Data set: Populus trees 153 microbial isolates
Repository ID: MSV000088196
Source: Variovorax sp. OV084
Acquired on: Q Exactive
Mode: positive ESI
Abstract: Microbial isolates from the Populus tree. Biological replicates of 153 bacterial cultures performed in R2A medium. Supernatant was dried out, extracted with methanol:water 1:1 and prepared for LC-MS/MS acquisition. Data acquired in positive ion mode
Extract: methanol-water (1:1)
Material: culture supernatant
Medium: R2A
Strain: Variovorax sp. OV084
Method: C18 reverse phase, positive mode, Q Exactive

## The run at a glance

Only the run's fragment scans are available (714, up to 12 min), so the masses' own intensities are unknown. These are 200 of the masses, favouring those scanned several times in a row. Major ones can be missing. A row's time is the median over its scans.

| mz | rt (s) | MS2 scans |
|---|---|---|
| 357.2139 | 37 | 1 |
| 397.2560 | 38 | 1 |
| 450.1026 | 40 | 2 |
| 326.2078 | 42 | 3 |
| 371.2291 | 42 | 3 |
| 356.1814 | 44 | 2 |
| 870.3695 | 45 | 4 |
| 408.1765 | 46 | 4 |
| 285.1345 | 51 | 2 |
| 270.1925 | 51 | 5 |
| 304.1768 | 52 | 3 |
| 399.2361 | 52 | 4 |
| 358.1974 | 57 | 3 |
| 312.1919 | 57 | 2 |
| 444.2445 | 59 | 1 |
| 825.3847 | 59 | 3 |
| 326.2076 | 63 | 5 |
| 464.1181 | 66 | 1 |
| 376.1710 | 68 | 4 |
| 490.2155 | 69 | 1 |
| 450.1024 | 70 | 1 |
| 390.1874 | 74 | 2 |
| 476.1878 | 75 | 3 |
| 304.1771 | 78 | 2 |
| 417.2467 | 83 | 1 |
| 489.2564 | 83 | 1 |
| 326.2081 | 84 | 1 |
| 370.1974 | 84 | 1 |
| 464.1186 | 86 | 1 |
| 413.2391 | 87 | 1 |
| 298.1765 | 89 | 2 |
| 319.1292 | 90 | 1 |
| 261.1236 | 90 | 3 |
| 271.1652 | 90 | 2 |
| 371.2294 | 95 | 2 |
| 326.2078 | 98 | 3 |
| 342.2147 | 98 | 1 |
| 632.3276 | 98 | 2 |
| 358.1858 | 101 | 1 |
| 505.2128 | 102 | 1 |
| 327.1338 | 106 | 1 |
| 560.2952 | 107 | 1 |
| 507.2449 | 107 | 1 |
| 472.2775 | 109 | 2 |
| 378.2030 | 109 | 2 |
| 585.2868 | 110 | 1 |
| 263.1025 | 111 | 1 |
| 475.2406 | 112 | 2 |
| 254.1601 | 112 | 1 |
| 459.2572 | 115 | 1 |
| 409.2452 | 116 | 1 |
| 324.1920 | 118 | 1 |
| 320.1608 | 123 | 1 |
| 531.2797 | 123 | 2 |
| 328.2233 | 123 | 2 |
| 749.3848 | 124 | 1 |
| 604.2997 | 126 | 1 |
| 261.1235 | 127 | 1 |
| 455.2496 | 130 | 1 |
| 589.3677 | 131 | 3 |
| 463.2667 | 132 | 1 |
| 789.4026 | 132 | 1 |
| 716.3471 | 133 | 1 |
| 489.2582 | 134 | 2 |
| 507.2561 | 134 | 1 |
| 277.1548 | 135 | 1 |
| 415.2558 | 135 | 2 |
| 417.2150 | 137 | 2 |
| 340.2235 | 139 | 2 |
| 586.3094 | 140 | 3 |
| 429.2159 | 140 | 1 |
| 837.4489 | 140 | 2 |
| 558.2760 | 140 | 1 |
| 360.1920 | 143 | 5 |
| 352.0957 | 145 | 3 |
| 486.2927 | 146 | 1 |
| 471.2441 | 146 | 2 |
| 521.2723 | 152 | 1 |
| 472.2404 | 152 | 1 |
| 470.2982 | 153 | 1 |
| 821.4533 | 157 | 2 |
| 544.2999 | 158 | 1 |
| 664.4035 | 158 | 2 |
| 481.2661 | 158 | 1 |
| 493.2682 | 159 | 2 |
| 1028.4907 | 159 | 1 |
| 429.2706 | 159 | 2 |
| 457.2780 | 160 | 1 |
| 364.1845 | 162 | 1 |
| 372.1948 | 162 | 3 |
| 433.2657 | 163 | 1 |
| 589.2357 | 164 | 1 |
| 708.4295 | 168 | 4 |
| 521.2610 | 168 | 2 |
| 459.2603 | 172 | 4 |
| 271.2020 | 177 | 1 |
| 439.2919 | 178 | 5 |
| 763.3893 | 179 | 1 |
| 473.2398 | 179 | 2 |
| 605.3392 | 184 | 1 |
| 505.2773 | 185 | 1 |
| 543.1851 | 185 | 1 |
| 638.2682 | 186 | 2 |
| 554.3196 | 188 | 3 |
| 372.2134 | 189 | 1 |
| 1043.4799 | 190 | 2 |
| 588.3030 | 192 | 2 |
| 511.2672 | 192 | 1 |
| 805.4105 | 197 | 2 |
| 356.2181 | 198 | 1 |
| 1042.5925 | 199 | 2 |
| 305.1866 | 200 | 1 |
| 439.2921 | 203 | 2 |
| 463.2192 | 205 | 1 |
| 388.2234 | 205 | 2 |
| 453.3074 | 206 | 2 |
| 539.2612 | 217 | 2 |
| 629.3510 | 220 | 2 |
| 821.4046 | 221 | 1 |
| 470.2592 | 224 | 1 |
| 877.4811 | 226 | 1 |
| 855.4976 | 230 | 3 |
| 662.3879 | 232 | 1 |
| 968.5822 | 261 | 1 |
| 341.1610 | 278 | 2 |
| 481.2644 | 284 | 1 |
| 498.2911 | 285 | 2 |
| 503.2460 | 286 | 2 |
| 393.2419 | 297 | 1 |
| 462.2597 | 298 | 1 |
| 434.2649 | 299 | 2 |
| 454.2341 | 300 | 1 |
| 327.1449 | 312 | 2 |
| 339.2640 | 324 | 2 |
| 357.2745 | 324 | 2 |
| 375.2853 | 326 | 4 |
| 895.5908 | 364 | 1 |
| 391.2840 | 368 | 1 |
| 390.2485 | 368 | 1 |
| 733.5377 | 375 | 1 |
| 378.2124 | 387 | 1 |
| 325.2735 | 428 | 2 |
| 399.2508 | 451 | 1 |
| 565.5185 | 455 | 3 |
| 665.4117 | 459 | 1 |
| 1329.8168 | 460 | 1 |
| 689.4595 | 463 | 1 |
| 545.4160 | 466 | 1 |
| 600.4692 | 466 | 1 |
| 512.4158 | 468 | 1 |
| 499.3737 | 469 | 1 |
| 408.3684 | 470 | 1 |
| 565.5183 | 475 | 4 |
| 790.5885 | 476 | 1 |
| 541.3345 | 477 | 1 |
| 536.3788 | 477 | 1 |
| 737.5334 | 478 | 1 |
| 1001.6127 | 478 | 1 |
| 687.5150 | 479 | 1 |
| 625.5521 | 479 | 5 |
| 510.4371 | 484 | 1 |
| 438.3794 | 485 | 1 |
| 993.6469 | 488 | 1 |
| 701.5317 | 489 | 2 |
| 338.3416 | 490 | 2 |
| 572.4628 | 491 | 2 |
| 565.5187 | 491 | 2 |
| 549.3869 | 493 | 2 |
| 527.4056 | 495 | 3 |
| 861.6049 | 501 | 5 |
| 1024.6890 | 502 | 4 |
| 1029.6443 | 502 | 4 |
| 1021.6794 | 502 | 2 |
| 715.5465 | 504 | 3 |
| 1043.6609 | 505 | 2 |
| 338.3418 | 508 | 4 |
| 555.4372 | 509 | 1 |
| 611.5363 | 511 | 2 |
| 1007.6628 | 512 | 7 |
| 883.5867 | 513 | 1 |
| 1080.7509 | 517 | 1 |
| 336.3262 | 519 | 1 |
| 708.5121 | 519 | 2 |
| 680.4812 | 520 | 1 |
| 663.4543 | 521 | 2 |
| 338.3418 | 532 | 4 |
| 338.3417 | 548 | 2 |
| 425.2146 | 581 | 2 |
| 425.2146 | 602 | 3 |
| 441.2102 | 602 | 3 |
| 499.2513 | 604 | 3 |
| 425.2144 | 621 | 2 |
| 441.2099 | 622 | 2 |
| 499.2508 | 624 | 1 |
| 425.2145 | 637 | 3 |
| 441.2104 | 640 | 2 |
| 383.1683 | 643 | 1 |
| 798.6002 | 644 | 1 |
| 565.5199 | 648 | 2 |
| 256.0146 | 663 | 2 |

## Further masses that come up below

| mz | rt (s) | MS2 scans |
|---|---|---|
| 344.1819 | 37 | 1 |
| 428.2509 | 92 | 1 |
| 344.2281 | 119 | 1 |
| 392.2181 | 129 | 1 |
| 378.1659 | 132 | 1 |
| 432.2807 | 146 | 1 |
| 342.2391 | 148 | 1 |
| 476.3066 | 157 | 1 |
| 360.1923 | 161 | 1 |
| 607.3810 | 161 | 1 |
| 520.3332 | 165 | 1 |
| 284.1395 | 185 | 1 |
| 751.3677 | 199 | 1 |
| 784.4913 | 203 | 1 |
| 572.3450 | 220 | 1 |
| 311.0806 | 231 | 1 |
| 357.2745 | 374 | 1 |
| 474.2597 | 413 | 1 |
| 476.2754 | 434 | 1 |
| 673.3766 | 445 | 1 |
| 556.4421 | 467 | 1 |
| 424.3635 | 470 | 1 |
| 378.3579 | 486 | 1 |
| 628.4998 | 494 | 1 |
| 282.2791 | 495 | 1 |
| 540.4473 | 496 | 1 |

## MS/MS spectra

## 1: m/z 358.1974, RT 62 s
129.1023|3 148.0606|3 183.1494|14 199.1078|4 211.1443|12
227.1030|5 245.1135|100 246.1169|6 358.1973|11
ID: Tentatively Ile-Pro-Glu, CCC(C)C(N)C(=O)N1CCCC1C(=O)NC(CCC(=O)O)C(=O)O or a related isomer (C16H27N3O6, [M+H]+). Confidence 0.52.
Peaks: 183.1494 C10H19N2O+ | 211.1443 C11H19N2O2+ | 227.1030 C10H15N2O4+ | 245.1135 C10H17N2O5+ | 358.1973 precursor
Structure candidates for C16H27N3O6 [M+H]+, most likely first: Ile-Pro-Glu, CCC(C)C(N)C(=O)N1CCCC1C(=O)NC(CCC(=O)O)C(=O)O, p=0.16 | Leu-Pro-Glu, CC(C)CC(N)C(=O)N1CCCC1C(=O)NC(CCC(=O)O)C(=O)O, p=0.10 | something else, p=0.74

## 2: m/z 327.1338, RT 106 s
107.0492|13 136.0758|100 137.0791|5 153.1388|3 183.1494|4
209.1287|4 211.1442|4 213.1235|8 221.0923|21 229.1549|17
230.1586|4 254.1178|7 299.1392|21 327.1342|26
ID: Tentatively O=C1NC(Cc2ccc(O)cc2)C(=O)NC1Cc1ccc(O)cc1 or a related isomer (C18H18N2O4, [M+H]+). Confidence 0.68.
Peaks: 107.0492 C7H7O+ | 136.0758 C8H10NO+ | 221.0923 C11H13N2O3+ | 254.1178 C16H16NO2+ | 299.1392 C17H19N2O3+ | 327.1342 precursor

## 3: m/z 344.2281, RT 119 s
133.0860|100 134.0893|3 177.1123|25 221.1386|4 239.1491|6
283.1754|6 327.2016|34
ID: [M+NH4]+ of C14H30O8, probably heptaethylene glycol, OCCOCCOCCOCCOCCOCCOCCO. Confidence 0.80. Class: Organooxygen compounds.
Peaks: 133.0860 C6H13O3+ from *CCOCCOCCO | 177.1123 C8H17O4+ from *CCOCCOCCOCCO | 239.1491 C10H23O6+ from *OCCOCCOCCOCCOCCO | 283.1754 C12H27O7+ from *OCCOCCOCCOCCOCCOCCO | 327.2016 C14H31O8+
Structure candidates for C14H30O8 [M+NH4]+, most likely first: heptaethylene glycol, OCCOCCOCCOCCOCCOCCOCCO, p=0.80 | something else, p=0.20

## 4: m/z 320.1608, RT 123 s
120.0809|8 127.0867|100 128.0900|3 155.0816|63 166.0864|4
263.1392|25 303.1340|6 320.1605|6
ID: [M+H]+ of C16H21N3O4; probably Gly-Pro-Phe, NCC(=O)N1CCCC1C(=O)NC(Cc1ccccc1)C(=O)O or a near isomer. Confidence 0.74.
Peaks: 120.0809 C8H10N+ | 127.0867 C6H11N2O+ | 155.0816 C7H11N2O2+ | 166.0864 C9H12NO2+ | 263.1392 C14H19N2O3+ | 303.1340 C16H19N2O4+ | 320.1605 precursor

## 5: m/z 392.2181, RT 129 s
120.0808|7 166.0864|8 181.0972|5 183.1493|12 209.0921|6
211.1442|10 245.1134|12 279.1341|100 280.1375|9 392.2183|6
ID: Tentatively Ile-Pro-Tyr, CCC(C)C(N)C(=O)N1CCCC1C(=O)NC(Cc1ccc(O)cc1)C(=O)O or a related isomer (C20H29N3O5, [M+H]+). Confidence 0.52. Class: Carboxylic acids and derivatives.
Peaks: 120.0808 C8H10N+ | 166.0864 C9H12NO2+ | 181.0972 C9H13N2O2+ | 183.1493 C10H19N2O+ | 209.0921 C10H13N2O3+ | 211.1442 C11H19N2O2+ | 245.1134 C10H17N2O5+ | 279.1341 C14H19N2O4+ | 392.2183 precursor
Structure candidates for C20H29N3O5 [M+H]+, most likely first: Ile-Pro-Tyr, CCC(C)C(N)C(=O)N1CCCC1C(=O)NC(Cc1ccc(O)cc1)C(=O)O, p=0.16 | Leu-Pro-Tyr, CC(C)CC(N)C(=O)N1CCCC1C(=O)NC(Cc1ccc(O)cc1)C(=O)O, p=0.11 | something else, p=0.73

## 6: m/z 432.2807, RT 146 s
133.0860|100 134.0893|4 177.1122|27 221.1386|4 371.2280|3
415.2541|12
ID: C18H38O10, seen as [M+NH4]+; assigned to Nonaethylene glycol, OCCOCCOCCOCCOCCOCCOCCOCCOCCO. Confidence 0.92.
Peaks: 133.0860 C6H13O3+ from *CCOCCOCCO | 177.1122 C8H17O4+ from *CCOCCOCCOCCO | 221.1386 C10H21O5+ from *CCOCCOCCOCCOCCO | 415.2541 C18H39O10+
Structure candidates for C18H38O10 [M+NH4]+, most likely first: Nonaethylene glycol, OCCOCCOCCOCCOCCOCCOCCOCCOCCO, p=0.92 | something else, p=0.08

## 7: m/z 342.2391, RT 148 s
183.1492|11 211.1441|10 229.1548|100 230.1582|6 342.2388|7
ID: [M+H]+ of C17H31N3O4: diprotin A, CCC(C)C(N)C(=O)N1CCCC1C(=O)NC(C(=O)O)C(C)CC, or an isomer much like it. Confidence 0.95.
Peaks: 183.1492 C10H19N2O+ | 211.1441 C11H19N2O2+ | 229.1548 C11H21N2O3+ | 342.2388 precursor
Structure candidates for C17H31N3O4 [M+H]+, most likely first: diprotin A, CCC(C)C(N)C(=O)N1CCCC1C(=O)NC(C(=O)O)C(C)CC, p=0.40 | Ile-Pro-Leu, CCC(C)C(N)C(=O)N1CCCC1C(=O)NC(CC(C)C)C(=O)O, p=0.06 | Leu-Pro-Ile, CCC(C)C(NC(=O)C1CCCN1C(=O)C(N)CC(C)C)C(=O)O, p=0.05 | something else, p=0.49

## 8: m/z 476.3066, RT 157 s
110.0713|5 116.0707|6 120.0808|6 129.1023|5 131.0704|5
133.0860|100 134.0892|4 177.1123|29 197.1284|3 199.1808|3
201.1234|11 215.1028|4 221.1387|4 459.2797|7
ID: [M+NH4]+ of C20H42O11; probably decaethylene glycol, OCCOCCOCCOCCOCCOCCOCCOCCOCCOCCO or a near isomer. Confidence 0.81.
Peaks: 131.0704 C6H11O3+ | 133.0860 C6H13O3+ | 177.1123 C8H17O4+ | 221.1387 C10H21O5+ | 459.2797 C20H43O11+
Structure candidates for C20H42O11 [M+NH4]+, most likely first: decaethylene glycol, OCCOCCOCCOCCOCCOCCOCCOCCOCCOCCO, p=0.37 | something else, p=0.63

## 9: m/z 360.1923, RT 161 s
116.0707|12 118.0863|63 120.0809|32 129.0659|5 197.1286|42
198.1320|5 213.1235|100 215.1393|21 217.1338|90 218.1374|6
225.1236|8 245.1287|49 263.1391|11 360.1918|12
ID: Tentatively Pro-Phe-Pro, O=C(NC(Cc1ccccc1)C(=O)N1CCCC1C(=O)O)C1CCCN1 or a related isomer (C19H25N3O4, [M+H]+). Confidence 0.51. Class: Polypeptides.
Peaks: 116.0707 C5H10NO2+ | 118.0863 C5H12NO2+ | 120.0809 C8H10N+ | 129.0659 C5H9N2O2+ | 197.1286 C10H17N2O2+ | 213.1235 C10H17N2O3+ | 215.1393 C10H19N2O3+ | 217.1338 C13H17N2O+ | 225.1236 C11H17N2O3+ | 245.1287 C14H17N2O2+ | 263.1391 C14H19N2O3+ | 360.1918 precursor
Structure candidates for C19H25N3O4 [M+H]+, most likely first: Pro-Phe-Pro, O=C(NC(Cc1ccccc1)C(=O)N1CCCC1C(=O)O)C1CCCN1, p=0.28 | Phe-Pro-Pro, NC(Cc1ccccc1)C(=O)N1CCCC1C(=O)N1CCCC1C(=O)O, p=0.22 | something else, p=0.50

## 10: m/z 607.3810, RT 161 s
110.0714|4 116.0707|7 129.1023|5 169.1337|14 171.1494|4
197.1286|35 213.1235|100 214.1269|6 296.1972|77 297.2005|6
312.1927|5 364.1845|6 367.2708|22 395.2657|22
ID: Tentatively CC(C)C(NC(=O)C1CCCN1)C(=O)NC(C(=O)NC(C(=O)N1CCCC1C(=O)N1CCCC1C(=O)O)C(C)C)C(C)C or a related isomer (C30H50N6O7, [M+H]+). Confidence 0.65. Class: Polypeptides.
Peaks: 110.0714 C5H8N3+ | 116.0707 C5H10NO2+ | 129.1023 C6H13N2O+ | 169.1337 C9H17N2O+ | 171.1494 C9H19N2O+ | 197.1286 C10H17N2O2+ | 213.1235 C10H17N2O3+ | 296.1972 C15H26N3O3+ | 312.1927 C15H26N3O4+ | 395.2657 C20H35N4O4+

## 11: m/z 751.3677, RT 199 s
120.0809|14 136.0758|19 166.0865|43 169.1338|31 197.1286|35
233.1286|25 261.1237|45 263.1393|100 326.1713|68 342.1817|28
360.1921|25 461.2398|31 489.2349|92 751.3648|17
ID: [M+H]+ of C38H50N6O10; probably CC(C)C(NC(=O)C1CCCN1C(=O)C(N)Cc1ccc(O)cc1)C(=O)NC(CCC(=O)O)C(=O)N1CCCC1C(=O)NC(Cc1ccccc1)C(=O)O or a near isomer. Confidence 0.78. Class: Carboxylic acids and derivatives.
Peaks: 120.0809 C8H10N+ | 136.0758 C8H10NO+ | 166.0865 C9H12NO2+ | 169.1338 C9H17N2O+ | 197.1286 C10H17N2O2+ | 233.1286 C13H17N2O2+ | 261.1237 C14H17N2O3+ | 263.1393 C14H19N2O3+ | 326.1713 C15H24N3O5+ | 342.1817 C19H24N3O3+ | 360.1921 C19H26N3O4+ | 489.2349 C24H33N4O7+ | 751.3648 precursor

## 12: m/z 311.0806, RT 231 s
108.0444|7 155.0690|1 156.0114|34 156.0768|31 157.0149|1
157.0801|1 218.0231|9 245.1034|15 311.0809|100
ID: [M+H]+ of Sulfadimethoxine (C12H14N4O4S); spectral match. COc1cc(NS(=O)(=O)c2ccc(N)cc2)nc(OC)n1. Compound class: Benzene and substituted derivatives.
Peaks: 108.0444 C6H6NO+ | 156.0114 C6H6NO2S+ from *S(=O)(=O)c1ccc(N)cc1 | 156.0768 C6H10N3O2+ from *Nc1cc(OC)nc(OC)n1 | 218.0231 C6H8N3O4S+ from *S(=O)(=O)Nc1cc(OC)nc(OC)n1 | 245.1034 C12H13N4O2+ | 311.0809 precursor

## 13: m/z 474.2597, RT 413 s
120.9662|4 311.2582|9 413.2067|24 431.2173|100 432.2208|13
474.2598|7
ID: A weak lead: LPE 16:1, C21H42NO7P, [M+Na]+. Confidence 0.52.
Peaks: 311.2582 C19H35O3+ | 413.2067 C19H35NaO6P+ | 431.2173 C19H37NaO7P+ | 474.2598 precursor

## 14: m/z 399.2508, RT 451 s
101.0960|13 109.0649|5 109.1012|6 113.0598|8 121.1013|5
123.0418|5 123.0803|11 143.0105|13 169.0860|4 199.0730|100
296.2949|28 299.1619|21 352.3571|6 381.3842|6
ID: [M+H]+ of C18H39O7P, probably Tri(butoxyethyl)phosphate, CCCCOCCOP(=O)(OCCOCCCC)OCCOCCCC. Confidence 0.89.
Peaks: 101.0960 C6H13O+ from *CCOCCCC | 109.0649 C7H9O+ | 109.1012 C8H13+ | 113.0598 C6H9O2+ | 121.1013 C9H13+ | 123.0803 C8H11O+ | 143.0105 C2H8O5P+ | 169.0860 C9H13O3+ | 199.0730 C6H16O5P+ | 299.1619 C12H28O6P+ from *OP(=O)(OCCOCCCC)OCCOCCCC
Structure candidates for C18H39O7P [M+H]+, most likely first: Tri(butoxyethyl)phosphate, CCCCOCCOP(=O)(OCCOCCCC)OCCOCCCC, p=0.89 | something else, p=0.11

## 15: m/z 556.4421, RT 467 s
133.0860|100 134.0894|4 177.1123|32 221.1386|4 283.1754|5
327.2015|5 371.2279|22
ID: Tentatively Octaethylene glycol monododecyl ether, CCCCCCCCCCCCOCCOCCOCCOCCOCCOCCOCCOCCO or a related isomer (C28H58O9, [M+NH4]+). Confidence 0.68. Class: Organooxygen compounds.
Peaks: 133.0860 C6H13O3+ | 177.1123 C8H17O4+ | 283.1754 C12H27O7+ | 327.2015 C14H31O8+ | 371.2279 C16H35O9+

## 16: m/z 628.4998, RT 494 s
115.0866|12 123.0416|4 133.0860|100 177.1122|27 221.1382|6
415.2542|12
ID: Tentatively CCCCCCCCCCCCCCOCCOCCOCCOCCOCCOCCOCCOCCOCCO or a related isomer (C32H66O10, [M+NH4]+). Confidence 0.51. Class: Organooxygen compounds.
Peaks: 133.0860 C6H13O3+ | 177.1122 C8H17O4+ | 221.1382 C10H21O5+ | 415.2542 C18H39O10+

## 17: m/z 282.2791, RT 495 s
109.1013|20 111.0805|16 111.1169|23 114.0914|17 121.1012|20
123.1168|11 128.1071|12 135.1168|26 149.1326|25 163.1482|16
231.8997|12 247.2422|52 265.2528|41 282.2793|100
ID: A weak lead: FA 18:1 amide, C18H35NO, [M+H]+. Confidence 0.51.
Peaks: 109.1013 C8H13+ | 111.0805 C7H11O+ | 111.1169 C8H15+ | 114.0914 C6H12NO+ | 121.1012 C9H13+ | 123.1168 C9H15+ | 128.1071 C7H14NO+ | 135.1168 C10H15+ | 149.1326 C11H17+ | 247.2422 C18H31+ | 265.2528 C18H33O+ | 282.2793 precursor

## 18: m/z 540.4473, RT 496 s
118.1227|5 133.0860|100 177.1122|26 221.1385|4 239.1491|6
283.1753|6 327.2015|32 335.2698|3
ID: Tentatively CCCCCCCCCCCCCCOCCOCCOCCOCCOCCOCCOCCO or a related isomer (C28H58O8, [M+NH4]+). Confidence 0.51. Class: Organooxygen compounds.
Peaks: 239.1491 C10H23O6+ | 283.1753 C12H27O7+ | 327.2015 C14H31O8+

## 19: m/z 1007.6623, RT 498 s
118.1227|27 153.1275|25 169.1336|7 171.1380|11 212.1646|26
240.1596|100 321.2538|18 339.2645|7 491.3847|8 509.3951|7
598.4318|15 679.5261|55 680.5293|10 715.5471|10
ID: Tentatively CCCCCCCC(CC(=O)NC(CO)C(=O)NC(CO)CC(C)C)OC(=O)CC(CCCCCCC)OC(=O)CC(CCCCCCC)OC1OC(C)C(O)C(OC2OC(C)C(O)C(O)C2O)C1O or a related isomer (C51H94N2O17, [M+H]+). Confidence 0.52. Class: Fatty Acyls.
Peaks: 118.1227 C6H16NO+ | 153.1275 C10H17O+ | 169.1336 C9H17N2O+ | 171.1380 C10H19O2+ | 212.1646 C12H22NO2+ | 240.1596 C13H22NO3+ | 321.2538 C19H33N2O2+ | 339.2645 C19H35N2O3+ | 491.3847 C29H51N2O4+ | 509.3951 C29H53N2O5+ | 598.4318 C33H60NO8+ | 679.5261 C39H71N2O7+ | 715.5471 C39H75N2O9+
Structure candidates for C51H94N2O17 [M+H]+, most likely first: CCCCCCCC(CC(=O)NC(CO)C(=O)NC(CO)CC(C)C)OC(=O)CC(CCCCCCC)OC(=O)CC(CCCCCCC)OC1OC(C)C(O)C(OC2OC(C)C(O)C(O)C2O)C1O, p=0.19 | something else, p=0.81

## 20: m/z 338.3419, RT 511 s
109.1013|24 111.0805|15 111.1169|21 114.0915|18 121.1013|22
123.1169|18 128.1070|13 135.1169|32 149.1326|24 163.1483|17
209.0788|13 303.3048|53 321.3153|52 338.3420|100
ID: C22H43NO, [M+H]+: FA 22:1 amide or an isomer (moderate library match). The chain is known only by its carbons and double bonds. (fatty acid amide).
Peaks: 109.1013 C8H13+ | 111.1169 C8H15+ | 114.0915 C6H12NO+ | 121.1013 C9H13+ | 123.1169 C9H15+ | 128.1070 C7H14NO+ | 135.1169 C10H15+ | 149.1326 C11H17+ | 163.1483 C12H19+ | 303.3048 C22H39+ | 321.3153 C22H41O+ | 338.3420 precursor

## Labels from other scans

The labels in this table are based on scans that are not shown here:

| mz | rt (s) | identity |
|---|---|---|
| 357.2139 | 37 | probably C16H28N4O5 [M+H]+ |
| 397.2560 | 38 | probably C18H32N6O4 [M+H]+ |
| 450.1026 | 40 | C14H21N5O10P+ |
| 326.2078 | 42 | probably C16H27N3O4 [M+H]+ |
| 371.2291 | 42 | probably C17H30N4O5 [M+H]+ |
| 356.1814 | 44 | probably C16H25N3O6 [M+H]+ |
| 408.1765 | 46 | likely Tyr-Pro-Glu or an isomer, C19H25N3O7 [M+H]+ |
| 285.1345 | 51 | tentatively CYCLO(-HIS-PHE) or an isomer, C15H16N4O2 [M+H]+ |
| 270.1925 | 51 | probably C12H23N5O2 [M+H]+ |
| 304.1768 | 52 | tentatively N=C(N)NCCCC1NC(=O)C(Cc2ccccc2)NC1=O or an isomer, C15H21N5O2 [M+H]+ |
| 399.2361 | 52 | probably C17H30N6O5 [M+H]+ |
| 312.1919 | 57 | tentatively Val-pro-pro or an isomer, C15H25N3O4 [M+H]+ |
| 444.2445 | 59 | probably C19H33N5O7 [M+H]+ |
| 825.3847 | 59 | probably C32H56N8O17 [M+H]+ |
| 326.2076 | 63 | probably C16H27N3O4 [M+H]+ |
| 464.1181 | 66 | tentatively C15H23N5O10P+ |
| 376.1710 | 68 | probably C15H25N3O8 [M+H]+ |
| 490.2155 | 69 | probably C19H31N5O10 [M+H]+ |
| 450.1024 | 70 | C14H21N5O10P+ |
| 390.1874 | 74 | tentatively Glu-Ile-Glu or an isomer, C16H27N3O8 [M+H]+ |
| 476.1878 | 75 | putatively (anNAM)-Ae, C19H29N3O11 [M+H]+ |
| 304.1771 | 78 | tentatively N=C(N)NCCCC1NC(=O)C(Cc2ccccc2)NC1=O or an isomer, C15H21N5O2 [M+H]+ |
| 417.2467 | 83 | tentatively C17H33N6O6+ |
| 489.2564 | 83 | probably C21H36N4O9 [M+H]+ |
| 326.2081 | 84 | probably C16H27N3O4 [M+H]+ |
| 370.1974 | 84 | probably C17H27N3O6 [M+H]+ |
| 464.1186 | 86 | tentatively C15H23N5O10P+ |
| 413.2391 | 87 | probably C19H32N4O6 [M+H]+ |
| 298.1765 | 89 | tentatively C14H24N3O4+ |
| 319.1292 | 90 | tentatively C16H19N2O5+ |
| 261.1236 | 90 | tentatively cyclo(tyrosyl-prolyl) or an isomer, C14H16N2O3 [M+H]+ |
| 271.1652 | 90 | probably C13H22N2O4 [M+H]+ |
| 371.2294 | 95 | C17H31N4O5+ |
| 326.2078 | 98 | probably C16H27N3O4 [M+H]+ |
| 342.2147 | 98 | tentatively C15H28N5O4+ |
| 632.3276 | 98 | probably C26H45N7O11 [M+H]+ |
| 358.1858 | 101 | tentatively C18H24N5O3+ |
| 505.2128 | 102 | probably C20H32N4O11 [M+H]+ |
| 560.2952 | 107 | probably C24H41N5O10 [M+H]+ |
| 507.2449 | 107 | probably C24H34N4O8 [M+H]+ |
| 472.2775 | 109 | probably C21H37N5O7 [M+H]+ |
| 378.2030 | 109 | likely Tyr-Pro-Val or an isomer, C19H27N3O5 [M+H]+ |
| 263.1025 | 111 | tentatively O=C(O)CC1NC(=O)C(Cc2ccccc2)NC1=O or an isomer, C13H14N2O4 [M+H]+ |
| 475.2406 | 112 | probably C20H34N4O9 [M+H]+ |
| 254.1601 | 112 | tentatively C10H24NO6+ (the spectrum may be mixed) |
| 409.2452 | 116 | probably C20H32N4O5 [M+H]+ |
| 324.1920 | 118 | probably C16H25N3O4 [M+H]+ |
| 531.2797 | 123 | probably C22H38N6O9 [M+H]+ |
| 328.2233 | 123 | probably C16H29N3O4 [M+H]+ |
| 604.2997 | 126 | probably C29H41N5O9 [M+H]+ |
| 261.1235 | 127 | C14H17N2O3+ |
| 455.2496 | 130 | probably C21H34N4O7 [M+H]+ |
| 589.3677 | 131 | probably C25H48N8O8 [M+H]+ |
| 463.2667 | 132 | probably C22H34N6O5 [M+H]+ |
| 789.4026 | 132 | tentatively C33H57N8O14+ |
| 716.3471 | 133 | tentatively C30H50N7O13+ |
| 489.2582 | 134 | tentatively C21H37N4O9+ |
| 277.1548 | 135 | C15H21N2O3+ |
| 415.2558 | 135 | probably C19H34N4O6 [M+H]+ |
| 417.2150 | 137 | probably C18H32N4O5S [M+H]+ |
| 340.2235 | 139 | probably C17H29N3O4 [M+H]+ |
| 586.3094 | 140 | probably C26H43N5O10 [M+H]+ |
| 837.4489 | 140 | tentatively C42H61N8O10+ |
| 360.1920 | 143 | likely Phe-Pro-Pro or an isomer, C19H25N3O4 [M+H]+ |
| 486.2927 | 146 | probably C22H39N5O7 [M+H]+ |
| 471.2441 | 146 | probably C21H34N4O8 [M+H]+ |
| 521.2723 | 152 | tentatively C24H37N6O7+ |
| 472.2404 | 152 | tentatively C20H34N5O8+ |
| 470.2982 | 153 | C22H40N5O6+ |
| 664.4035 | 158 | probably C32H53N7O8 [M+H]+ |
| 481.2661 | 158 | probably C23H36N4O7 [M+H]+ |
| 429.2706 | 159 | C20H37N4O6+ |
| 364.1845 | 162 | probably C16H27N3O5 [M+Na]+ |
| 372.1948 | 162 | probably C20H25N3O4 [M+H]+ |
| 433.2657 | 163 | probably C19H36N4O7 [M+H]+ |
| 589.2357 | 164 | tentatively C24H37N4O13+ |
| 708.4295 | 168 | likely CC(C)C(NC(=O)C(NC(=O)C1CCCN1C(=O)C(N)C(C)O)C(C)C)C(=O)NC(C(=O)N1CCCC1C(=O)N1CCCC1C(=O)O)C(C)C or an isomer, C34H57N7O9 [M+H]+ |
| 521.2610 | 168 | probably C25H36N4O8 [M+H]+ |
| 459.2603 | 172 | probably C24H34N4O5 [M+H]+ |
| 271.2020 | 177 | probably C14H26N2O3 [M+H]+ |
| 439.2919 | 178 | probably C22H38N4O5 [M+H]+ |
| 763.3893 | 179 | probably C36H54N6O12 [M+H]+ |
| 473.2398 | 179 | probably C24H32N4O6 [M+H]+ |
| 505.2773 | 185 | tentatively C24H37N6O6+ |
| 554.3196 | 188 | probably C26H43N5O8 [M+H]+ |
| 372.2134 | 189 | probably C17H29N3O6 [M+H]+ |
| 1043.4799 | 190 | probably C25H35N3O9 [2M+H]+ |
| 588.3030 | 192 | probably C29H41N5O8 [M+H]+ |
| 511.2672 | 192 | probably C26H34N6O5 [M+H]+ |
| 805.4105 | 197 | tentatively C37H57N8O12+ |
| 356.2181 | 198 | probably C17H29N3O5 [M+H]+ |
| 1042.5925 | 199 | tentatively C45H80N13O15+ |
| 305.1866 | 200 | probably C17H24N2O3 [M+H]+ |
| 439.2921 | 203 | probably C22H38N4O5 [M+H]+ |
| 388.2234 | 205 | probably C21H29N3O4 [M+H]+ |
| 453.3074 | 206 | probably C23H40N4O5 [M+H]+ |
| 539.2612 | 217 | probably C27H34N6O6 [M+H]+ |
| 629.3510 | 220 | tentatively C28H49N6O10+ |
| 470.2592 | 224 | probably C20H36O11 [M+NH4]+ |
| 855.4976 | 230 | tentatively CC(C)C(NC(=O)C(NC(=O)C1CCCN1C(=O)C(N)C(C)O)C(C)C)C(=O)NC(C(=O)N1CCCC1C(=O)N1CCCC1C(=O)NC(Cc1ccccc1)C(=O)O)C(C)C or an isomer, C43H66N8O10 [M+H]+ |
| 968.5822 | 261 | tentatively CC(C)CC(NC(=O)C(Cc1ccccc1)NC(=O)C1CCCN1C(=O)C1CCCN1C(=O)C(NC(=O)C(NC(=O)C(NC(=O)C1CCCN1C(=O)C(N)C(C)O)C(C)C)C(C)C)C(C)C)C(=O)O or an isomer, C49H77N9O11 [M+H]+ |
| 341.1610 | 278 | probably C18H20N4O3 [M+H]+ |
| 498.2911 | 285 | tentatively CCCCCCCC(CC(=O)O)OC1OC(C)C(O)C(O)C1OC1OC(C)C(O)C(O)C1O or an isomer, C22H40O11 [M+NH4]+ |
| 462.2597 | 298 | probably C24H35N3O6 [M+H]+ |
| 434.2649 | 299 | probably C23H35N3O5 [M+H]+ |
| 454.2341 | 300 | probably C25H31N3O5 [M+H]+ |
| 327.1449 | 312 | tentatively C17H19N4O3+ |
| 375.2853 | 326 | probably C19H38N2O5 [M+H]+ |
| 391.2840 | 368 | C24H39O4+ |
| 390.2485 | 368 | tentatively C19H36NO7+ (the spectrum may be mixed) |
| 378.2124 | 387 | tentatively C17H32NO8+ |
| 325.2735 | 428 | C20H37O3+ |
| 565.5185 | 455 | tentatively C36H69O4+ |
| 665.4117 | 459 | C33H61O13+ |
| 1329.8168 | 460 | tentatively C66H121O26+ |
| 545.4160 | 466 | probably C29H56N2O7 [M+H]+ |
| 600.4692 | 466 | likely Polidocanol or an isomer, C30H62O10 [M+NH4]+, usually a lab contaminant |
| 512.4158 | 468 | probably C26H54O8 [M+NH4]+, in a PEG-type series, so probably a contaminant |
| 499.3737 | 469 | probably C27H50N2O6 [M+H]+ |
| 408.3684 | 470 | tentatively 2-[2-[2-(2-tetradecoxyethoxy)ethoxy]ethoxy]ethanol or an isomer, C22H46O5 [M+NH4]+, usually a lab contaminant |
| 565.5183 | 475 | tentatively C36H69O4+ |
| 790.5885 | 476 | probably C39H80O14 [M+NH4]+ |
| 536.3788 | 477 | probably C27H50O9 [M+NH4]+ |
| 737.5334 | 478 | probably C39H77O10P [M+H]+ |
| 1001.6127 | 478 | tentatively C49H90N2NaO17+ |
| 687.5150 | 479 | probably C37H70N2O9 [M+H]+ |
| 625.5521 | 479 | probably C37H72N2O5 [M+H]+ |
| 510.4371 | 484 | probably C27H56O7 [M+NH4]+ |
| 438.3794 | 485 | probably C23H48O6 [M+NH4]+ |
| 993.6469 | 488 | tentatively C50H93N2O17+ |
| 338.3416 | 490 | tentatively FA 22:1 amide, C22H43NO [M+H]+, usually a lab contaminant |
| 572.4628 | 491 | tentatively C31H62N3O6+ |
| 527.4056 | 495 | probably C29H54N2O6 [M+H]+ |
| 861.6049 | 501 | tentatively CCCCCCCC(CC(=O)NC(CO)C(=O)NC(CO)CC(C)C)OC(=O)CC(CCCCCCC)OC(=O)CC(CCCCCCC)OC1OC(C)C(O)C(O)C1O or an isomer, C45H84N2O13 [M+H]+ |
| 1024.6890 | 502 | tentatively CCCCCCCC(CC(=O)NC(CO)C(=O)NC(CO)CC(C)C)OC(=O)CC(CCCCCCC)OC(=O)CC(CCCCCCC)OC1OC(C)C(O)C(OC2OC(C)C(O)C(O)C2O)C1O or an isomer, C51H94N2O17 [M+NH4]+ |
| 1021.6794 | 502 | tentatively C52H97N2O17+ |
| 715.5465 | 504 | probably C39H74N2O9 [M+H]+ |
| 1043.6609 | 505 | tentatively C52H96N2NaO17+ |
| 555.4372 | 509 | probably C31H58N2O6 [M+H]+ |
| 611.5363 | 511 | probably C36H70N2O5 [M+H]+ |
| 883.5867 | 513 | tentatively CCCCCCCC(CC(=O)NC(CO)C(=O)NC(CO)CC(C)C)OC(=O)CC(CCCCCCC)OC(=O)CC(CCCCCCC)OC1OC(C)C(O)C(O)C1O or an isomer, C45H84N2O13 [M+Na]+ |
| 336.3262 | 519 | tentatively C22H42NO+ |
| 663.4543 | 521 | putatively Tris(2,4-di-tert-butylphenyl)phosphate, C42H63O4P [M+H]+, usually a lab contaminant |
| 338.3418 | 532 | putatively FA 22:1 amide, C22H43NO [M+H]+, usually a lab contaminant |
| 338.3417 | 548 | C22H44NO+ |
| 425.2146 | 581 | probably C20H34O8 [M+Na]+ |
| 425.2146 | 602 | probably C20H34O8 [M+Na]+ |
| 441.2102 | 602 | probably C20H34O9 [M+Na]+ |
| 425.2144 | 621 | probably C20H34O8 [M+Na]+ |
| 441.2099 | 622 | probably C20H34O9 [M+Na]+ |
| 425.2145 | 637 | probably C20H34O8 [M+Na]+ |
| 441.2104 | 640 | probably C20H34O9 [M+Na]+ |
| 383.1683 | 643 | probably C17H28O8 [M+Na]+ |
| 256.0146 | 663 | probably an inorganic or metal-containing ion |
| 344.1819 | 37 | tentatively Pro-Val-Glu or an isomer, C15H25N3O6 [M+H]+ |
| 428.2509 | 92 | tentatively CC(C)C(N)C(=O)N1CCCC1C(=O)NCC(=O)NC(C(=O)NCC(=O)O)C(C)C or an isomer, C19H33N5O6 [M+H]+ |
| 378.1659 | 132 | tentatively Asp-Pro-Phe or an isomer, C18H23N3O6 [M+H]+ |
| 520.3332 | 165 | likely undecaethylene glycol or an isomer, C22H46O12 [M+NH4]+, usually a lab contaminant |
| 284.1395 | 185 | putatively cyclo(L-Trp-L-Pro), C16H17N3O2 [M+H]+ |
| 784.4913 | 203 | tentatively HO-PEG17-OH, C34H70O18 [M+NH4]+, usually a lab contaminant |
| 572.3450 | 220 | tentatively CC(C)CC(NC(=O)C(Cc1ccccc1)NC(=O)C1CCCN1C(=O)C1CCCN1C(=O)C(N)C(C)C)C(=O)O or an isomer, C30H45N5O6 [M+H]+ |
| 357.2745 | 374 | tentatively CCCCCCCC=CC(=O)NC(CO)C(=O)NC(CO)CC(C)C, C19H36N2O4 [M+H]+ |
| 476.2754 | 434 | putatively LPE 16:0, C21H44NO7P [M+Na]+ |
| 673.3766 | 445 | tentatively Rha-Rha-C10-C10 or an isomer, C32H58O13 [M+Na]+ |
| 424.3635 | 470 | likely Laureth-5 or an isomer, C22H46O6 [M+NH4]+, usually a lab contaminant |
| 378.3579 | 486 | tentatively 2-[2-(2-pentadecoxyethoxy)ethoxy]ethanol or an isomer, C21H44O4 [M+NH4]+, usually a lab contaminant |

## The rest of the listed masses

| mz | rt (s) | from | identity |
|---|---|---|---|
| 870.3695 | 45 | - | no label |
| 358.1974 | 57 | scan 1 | tentatively Ile-Pro-Glu or an isomer, C16H27N3O6 [M+H]+ |
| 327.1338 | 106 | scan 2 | tentatively O=C1NC(Cc2ccc(O)cc2)C(=O)NC1Cc1ccc(O)cc1 or an isomer, C18H18N2O4 [M+H]+ |
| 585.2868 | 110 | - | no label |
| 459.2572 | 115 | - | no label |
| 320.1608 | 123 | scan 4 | likely Gly-Pro-Phe or an isomer, C16H21N3O4 [M+H]+ |
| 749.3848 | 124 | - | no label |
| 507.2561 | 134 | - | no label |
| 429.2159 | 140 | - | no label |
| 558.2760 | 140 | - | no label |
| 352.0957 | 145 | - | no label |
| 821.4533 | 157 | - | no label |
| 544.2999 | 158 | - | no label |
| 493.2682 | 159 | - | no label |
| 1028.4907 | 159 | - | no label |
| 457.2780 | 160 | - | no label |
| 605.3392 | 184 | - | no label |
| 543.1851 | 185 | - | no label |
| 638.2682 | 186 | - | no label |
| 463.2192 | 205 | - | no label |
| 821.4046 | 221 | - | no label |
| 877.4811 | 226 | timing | probably [M+Na]+ of the molecule that gives 855.4976 (C43H66N8O10) |
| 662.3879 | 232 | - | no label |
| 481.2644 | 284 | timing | probably [M+H]+ of the molecule that gives 498.2911 (C22H40O11) |
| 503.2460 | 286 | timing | probably [M+Na]+ of the molecule that gives 498.2911 (C22H40O11) |
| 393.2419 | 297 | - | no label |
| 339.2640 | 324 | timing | probably [M+H-2H2O]+ of the molecule that gives 375.2853 (C19H38N2O5) |
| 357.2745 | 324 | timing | probably [M+H-H2O]+ of the molecule that gives 375.2853 (C19H38N2O5) |
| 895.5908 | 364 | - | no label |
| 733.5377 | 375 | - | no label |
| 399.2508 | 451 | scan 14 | likely Tri(butoxyethyl)phosphate, C18H39O7P [M+H]+, usually a lab contaminant |
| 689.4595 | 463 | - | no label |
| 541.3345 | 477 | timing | probably [M+Na]+ of the molecule that gives 536.3788 (C27H50O9) |
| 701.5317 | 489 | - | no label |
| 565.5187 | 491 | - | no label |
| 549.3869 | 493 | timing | probably [M+Na]+ of the molecule that gives 527.4056 (C29H54N2O6) |
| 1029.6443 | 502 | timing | probably [M+Na]+ of the molecule that gives 1024.6890 (C51H94N2O17) |
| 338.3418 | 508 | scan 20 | tentatively FA 22:1 amide or an isomer, C22H43NO [M+H]+, usually a lab contaminant |
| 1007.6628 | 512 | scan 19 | tentatively CCCCCCCC(CC(=O)NC(CO)C(=O)NC(CO)CC(C)C)OC(=O)CC(CCCCCCC)OC(=O)CC(CCCCCCC)OC1OC(C)C(O)C(OC2OC(C)C(O)C(O)C2O)C1O or an isomer, C51H94N2O17 [M+H]+ |
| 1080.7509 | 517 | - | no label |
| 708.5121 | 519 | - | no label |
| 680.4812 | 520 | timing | probably [M+NH4]+ of the molecule that gives 663.4543 (putatively Tris(2,4-di-tert-butylphenyl)phosphate), usually a lab contaminant |
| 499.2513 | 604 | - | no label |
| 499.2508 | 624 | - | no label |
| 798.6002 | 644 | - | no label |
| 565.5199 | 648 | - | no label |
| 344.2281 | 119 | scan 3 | likely heptaethylene glycol, C14H30O8 [M+NH4]+, usually a lab contaminant |
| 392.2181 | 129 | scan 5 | tentatively Ile-Pro-Tyr or an isomer, C20H29N3O5 [M+H]+ |
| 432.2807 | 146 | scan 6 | Nonaethylene glycol, C18H38O10 [M+NH4]+, usually a lab contaminant |
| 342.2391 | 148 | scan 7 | diprotin A or an isomer, C17H31N3O4 [M+H]+ |
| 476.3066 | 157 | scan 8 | likely decaethylene glycol or an isomer, C20H42O11 [M+NH4]+, usually a lab contaminant |
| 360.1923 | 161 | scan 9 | tentatively Pro-Phe-Pro or an isomer, C19H25N3O4 [M+H]+ |
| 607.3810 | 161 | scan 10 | tentatively CC(C)C(NC(=O)C1CCCN1)C(=O)NC(C(=O)NC(C(=O)N1CCCC1C(=O)N1CCCC1C(=O)O)C(C)C)C(C)C or an isomer, C30H50N6O7 [M+H]+ |
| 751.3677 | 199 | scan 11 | likely CC(C)C(NC(=O)C1CCCN1C(=O)C(N)Cc1ccc(O)cc1)C(=O)NC(CCC(=O)O)C(=O)N1CCCC1C(=O)NC(Cc1ccccc1)C(=O)O or an isomer, C38H50N6O10 [M+H]+ |
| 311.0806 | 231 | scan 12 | putatively Sulfadimethoxine, C12H14N4O4S [M+H]+, often an added standard |
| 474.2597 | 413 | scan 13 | tentatively LPE 16:1, C21H42NO7P [M+Na]+ |
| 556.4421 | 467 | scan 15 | tentatively Octaethylene glycol monododecyl ether or an isomer, C28H58O9 [M+NH4]+, usually a lab contaminant |
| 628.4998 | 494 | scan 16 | tentatively CCCCCCCCCCCCCCOCCOCCOCCOCCOCCOCCOCCOCCOCCO or an isomer, C32H66O10 [M+NH4]+, usually a lab contaminant |
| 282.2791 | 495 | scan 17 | tentatively FA 18:1 amide, C18H35NO [M+H]+, usually a lab contaminant |
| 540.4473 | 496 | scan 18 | tentatively CCCCCCCCCCCCCCOCCOCCOCCOCCOCCOCCOCCO or an isomer, C28H58O8 [M+NH4]+, usually a lab contaminant |

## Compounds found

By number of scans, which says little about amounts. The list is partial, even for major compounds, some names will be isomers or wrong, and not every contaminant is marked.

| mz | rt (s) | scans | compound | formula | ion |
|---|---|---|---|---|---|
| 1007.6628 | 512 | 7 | tentatively CCCCCCCC(CC(=O)NC(CO)C(=O)NC(CO)CC(C)C)OC(=O)CC(CCCCCCC)OC(=O)CC(CCCCCCC)OC1OC(C)C(O)C(OC2OC(C)C(O)C(O)C2O)C1O or an isomer | C51H94N2O17 | [M+H]+ |
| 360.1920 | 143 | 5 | likely Phe-Pro-Pro or an isomer | C19H25N3O4 | [M+H]+ |
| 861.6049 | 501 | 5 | tentatively CCCCCCCC(CC(=O)NC(CO)C(=O)NC(CO)CC(C)C)OC(=O)CC(CCCCCCC)OC(=O)CC(CCCCCCC)OC1OC(C)C(O)C(O)C1O or an isomer | C45H84N2O13 | [M+H]+ |
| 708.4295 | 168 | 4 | likely CC(C)C(NC(=O)C(NC(=O)C1CCCN1C(=O)C(N)C(C)O)C(C)C)C(=O)NC(C(=O)N1CCCC1C(=O)N1CCCC1C(=O)O)C(C)C or an isomer | C34H57N7O9 | [M+H]+ |
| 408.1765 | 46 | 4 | likely Tyr-Pro-Glu or an isomer | C19H25N3O7 | [M+H]+ |
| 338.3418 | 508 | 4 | tentatively FA 22:1 amide or an isomer, usually a lab contaminant | C22H43NO | [M+H]+ |
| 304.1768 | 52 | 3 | tentatively N=C(N)NCCCC1NC(=O)C(Cc2ccccc2)NC1=O or an isomer | C15H21N5O2 | [M+H]+ |
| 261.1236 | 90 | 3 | tentatively cyclo(tyrosyl-prolyl) or an isomer | C14H16N2O3 | [M+H]+ |
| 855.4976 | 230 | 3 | tentatively CC(C)C(NC(=O)C(NC(=O)C1CCCN1C(=O)C(N)C(C)O)C(C)C)C(=O)NC(C(=O)N1CCCC1C(=O)N1CCCC1C(=O)NC(Cc1ccccc1)C(=O)O)C(C)C or an isomer | C43H66N8O10 | [M+H]+ |
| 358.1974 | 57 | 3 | tentatively Ile-Pro-Glu or an isomer | C16H27N3O6 | [M+H]+ |
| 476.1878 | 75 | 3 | putatively (anNAM)-Ae | C19H29N3O11 | [M+H]+ |
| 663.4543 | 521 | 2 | putatively Tris(2,4-di-tert-butylphenyl)phosphate, usually a lab contaminant | C42H63O4P | [M+H]+ |
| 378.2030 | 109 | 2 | likely Tyr-Pro-Val or an isomer | C19H27N3O5 | [M+H]+ |
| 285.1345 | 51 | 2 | tentatively CYCLO(-HIS-PHE) or an isomer | C15H16N4O2 | [M+H]+ |
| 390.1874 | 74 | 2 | tentatively Glu-Ile-Glu or an isomer | C16H27N3O8 | [M+H]+ |
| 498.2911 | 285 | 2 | tentatively CCCCCCCC(CC(=O)O)OC1OC(C)C(O)C(O)C1OC1OC(C)C(O)C(O)C1O or an isomer | C22H40O11 | [M+NH4]+ |
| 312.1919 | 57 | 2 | tentatively Val-pro-pro or an isomer | C15H25N3O4 | [M+H]+ |
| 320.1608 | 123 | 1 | likely Gly-Pro-Phe or an isomer | C16H21N3O4 | [M+H]+ |
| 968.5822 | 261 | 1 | tentatively CC(C)CC(NC(=O)C(Cc1ccccc1)NC(=O)C1CCCN1C(=O)C1CCCN1C(=O)C(NC(=O)C(NC(=O)C(NC(=O)C1CCCN1C(=O)C(N)C(C)O)C(C)C)C(C)C)C(C)C)C(=O)O or an isomer | C49H77N9O11 | [M+H]+ |
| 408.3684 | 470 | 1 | tentatively 2-[2-[2-(2-tetradecoxyethoxy)ethoxy]ethoxy]ethanol or an isomer, usually a lab contaminant | C22H46O5 | [M+NH4]+ |
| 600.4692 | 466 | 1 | likely Polidocanol or an isomer, usually a lab contaminant | C30H62O10 | [M+NH4]+ |
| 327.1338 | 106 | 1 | tentatively O=C1NC(Cc2ccc(O)cc2)C(=O)NC1Cc1ccc(O)cc1 or an isomer | C18H18N2O4 | [M+H]+ |
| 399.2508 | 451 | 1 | likely Tri(butoxyethyl)phosphate, usually a lab contaminant | C18H39O7P | [M+H]+ |
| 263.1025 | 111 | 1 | tentatively O=C(O)CC1NC(=O)C(Cc2ccccc2)NC1=O or an isomer | C13H14N2O4 | [M+H]+ |
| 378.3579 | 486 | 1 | tentatively 2-[2-(2-pentadecoxyethoxy)ethoxy]ethanol or an isomer, usually a lab contaminant | C21H44O4 | [M+NH4]+ |
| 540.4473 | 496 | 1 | tentatively CCCCCCCCCCCCCCOCCOCCOCCOCCOCCOCCOCCO or an isomer, usually a lab contaminant | C28H58O8 | [M+NH4]+ |
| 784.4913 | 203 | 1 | tentatively HO-PEG17-OH, usually a lab contaminant | C34H70O18 | [M+NH4]+ |
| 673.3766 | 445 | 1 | tentatively Rha-Rha-C10-C10 or an isomer | C32H58O13 | [M+Na]+ |
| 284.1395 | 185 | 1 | putatively cyclo(L-Trp-L-Pro) | C16H17N3O2 | [M+H]+ |
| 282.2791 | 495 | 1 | tentatively FA 18:1 amide, usually a lab contaminant | C18H35NO | [M+H]+ |
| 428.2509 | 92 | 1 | tentatively CC(C)C(N)C(=O)N1CCCC1C(=O)NCC(=O)NC(C(=O)NCC(=O)O)C(C)C or an isomer | C19H33N5O6 | [M+H]+ |
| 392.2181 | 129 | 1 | tentatively Ile-Pro-Tyr or an isomer | C20H29N3O5 | [M+H]+ |
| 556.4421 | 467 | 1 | tentatively Octaethylene glycol monododecyl ether or an isomer, usually a lab contaminant | C28H58O9 | [M+NH4]+ |
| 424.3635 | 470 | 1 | likely Laureth-5 or an isomer, usually a lab contaminant | C22H46O6 | [M+NH4]+ |
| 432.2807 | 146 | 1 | Nonaethylene glycol, usually a lab contaminant | C18H38O10 | [M+NH4]+ |
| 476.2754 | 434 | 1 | putatively LPE 16:0 | C21H44NO7P | [M+Na]+ |
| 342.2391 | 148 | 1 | diprotin A or an isomer | C17H31N3O4 | [M+H]+ |
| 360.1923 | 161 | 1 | tentatively Pro-Phe-Pro or an isomer | C19H25N3O4 | [M+H]+ |
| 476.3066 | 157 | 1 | likely decaethylene glycol or an isomer, usually a lab contaminant | C20H42O11 | [M+NH4]+ |
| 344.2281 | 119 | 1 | likely heptaethylene glycol, usually a lab contaminant | C14H30O8 | [M+NH4]+ |
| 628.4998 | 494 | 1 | tentatively CCCCCCCCCCCCCCOCCOCCOCCOCCOCCOCCOCCOCCOCCO or an isomer, usually a lab contaminant | C32H66O10 | [M+NH4]+ |
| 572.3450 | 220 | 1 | tentatively CC(C)CC(NC(=O)C(Cc1ccccc1)NC(=O)C1CCCN1C(=O)C1CCCN1C(=O)C(N)C(C)C)C(=O)O or an isomer | C30H45N5O6 | [M+H]+ |
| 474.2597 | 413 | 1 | tentatively LPE 16:1 | C21H42NO7P | [M+Na]+ |
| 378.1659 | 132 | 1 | tentatively Asp-Pro-Phe or an isomer | C18H23N3O6 | [M+H]+ |
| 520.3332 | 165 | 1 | likely undecaethylene glycol or an isomer, usually a lab contaminant | C22H46O12 | [M+NH4]+ |
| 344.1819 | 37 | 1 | tentatively Pro-Val-Glu or an isomer | C15H25N3O6 | [M+H]+ |
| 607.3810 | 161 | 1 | tentatively CC(C)C(NC(=O)C1CCCN1)C(=O)NC(C(=O)NC(C(=O)N1CCCC1C(=O)N1CCCC1C(=O)O)C(C)C)C(C)C or an isomer | C30H50N6O7 | [M+H]+ |
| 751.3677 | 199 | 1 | likely CC(C)C(NC(=O)C1CCCN1C(=O)C(N)Cc1ccc(O)cc1)C(=O)NC(CCC(=O)O)C(=O)N1CCCC1C(=O)NC(Cc1ccccc1)C(=O)O or an isomer | C38H50N6O10 | [M+H]+ |
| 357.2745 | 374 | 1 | tentatively CCCCCCCC=CC(=O)NC(CO)C(=O)NC(CO)CC(C)C | C19H36N2O4 | [M+H]+ |
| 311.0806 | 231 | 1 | putatively Sulfadimethoxine, often an added standard | C12H14N4O4S | [M+H]+ |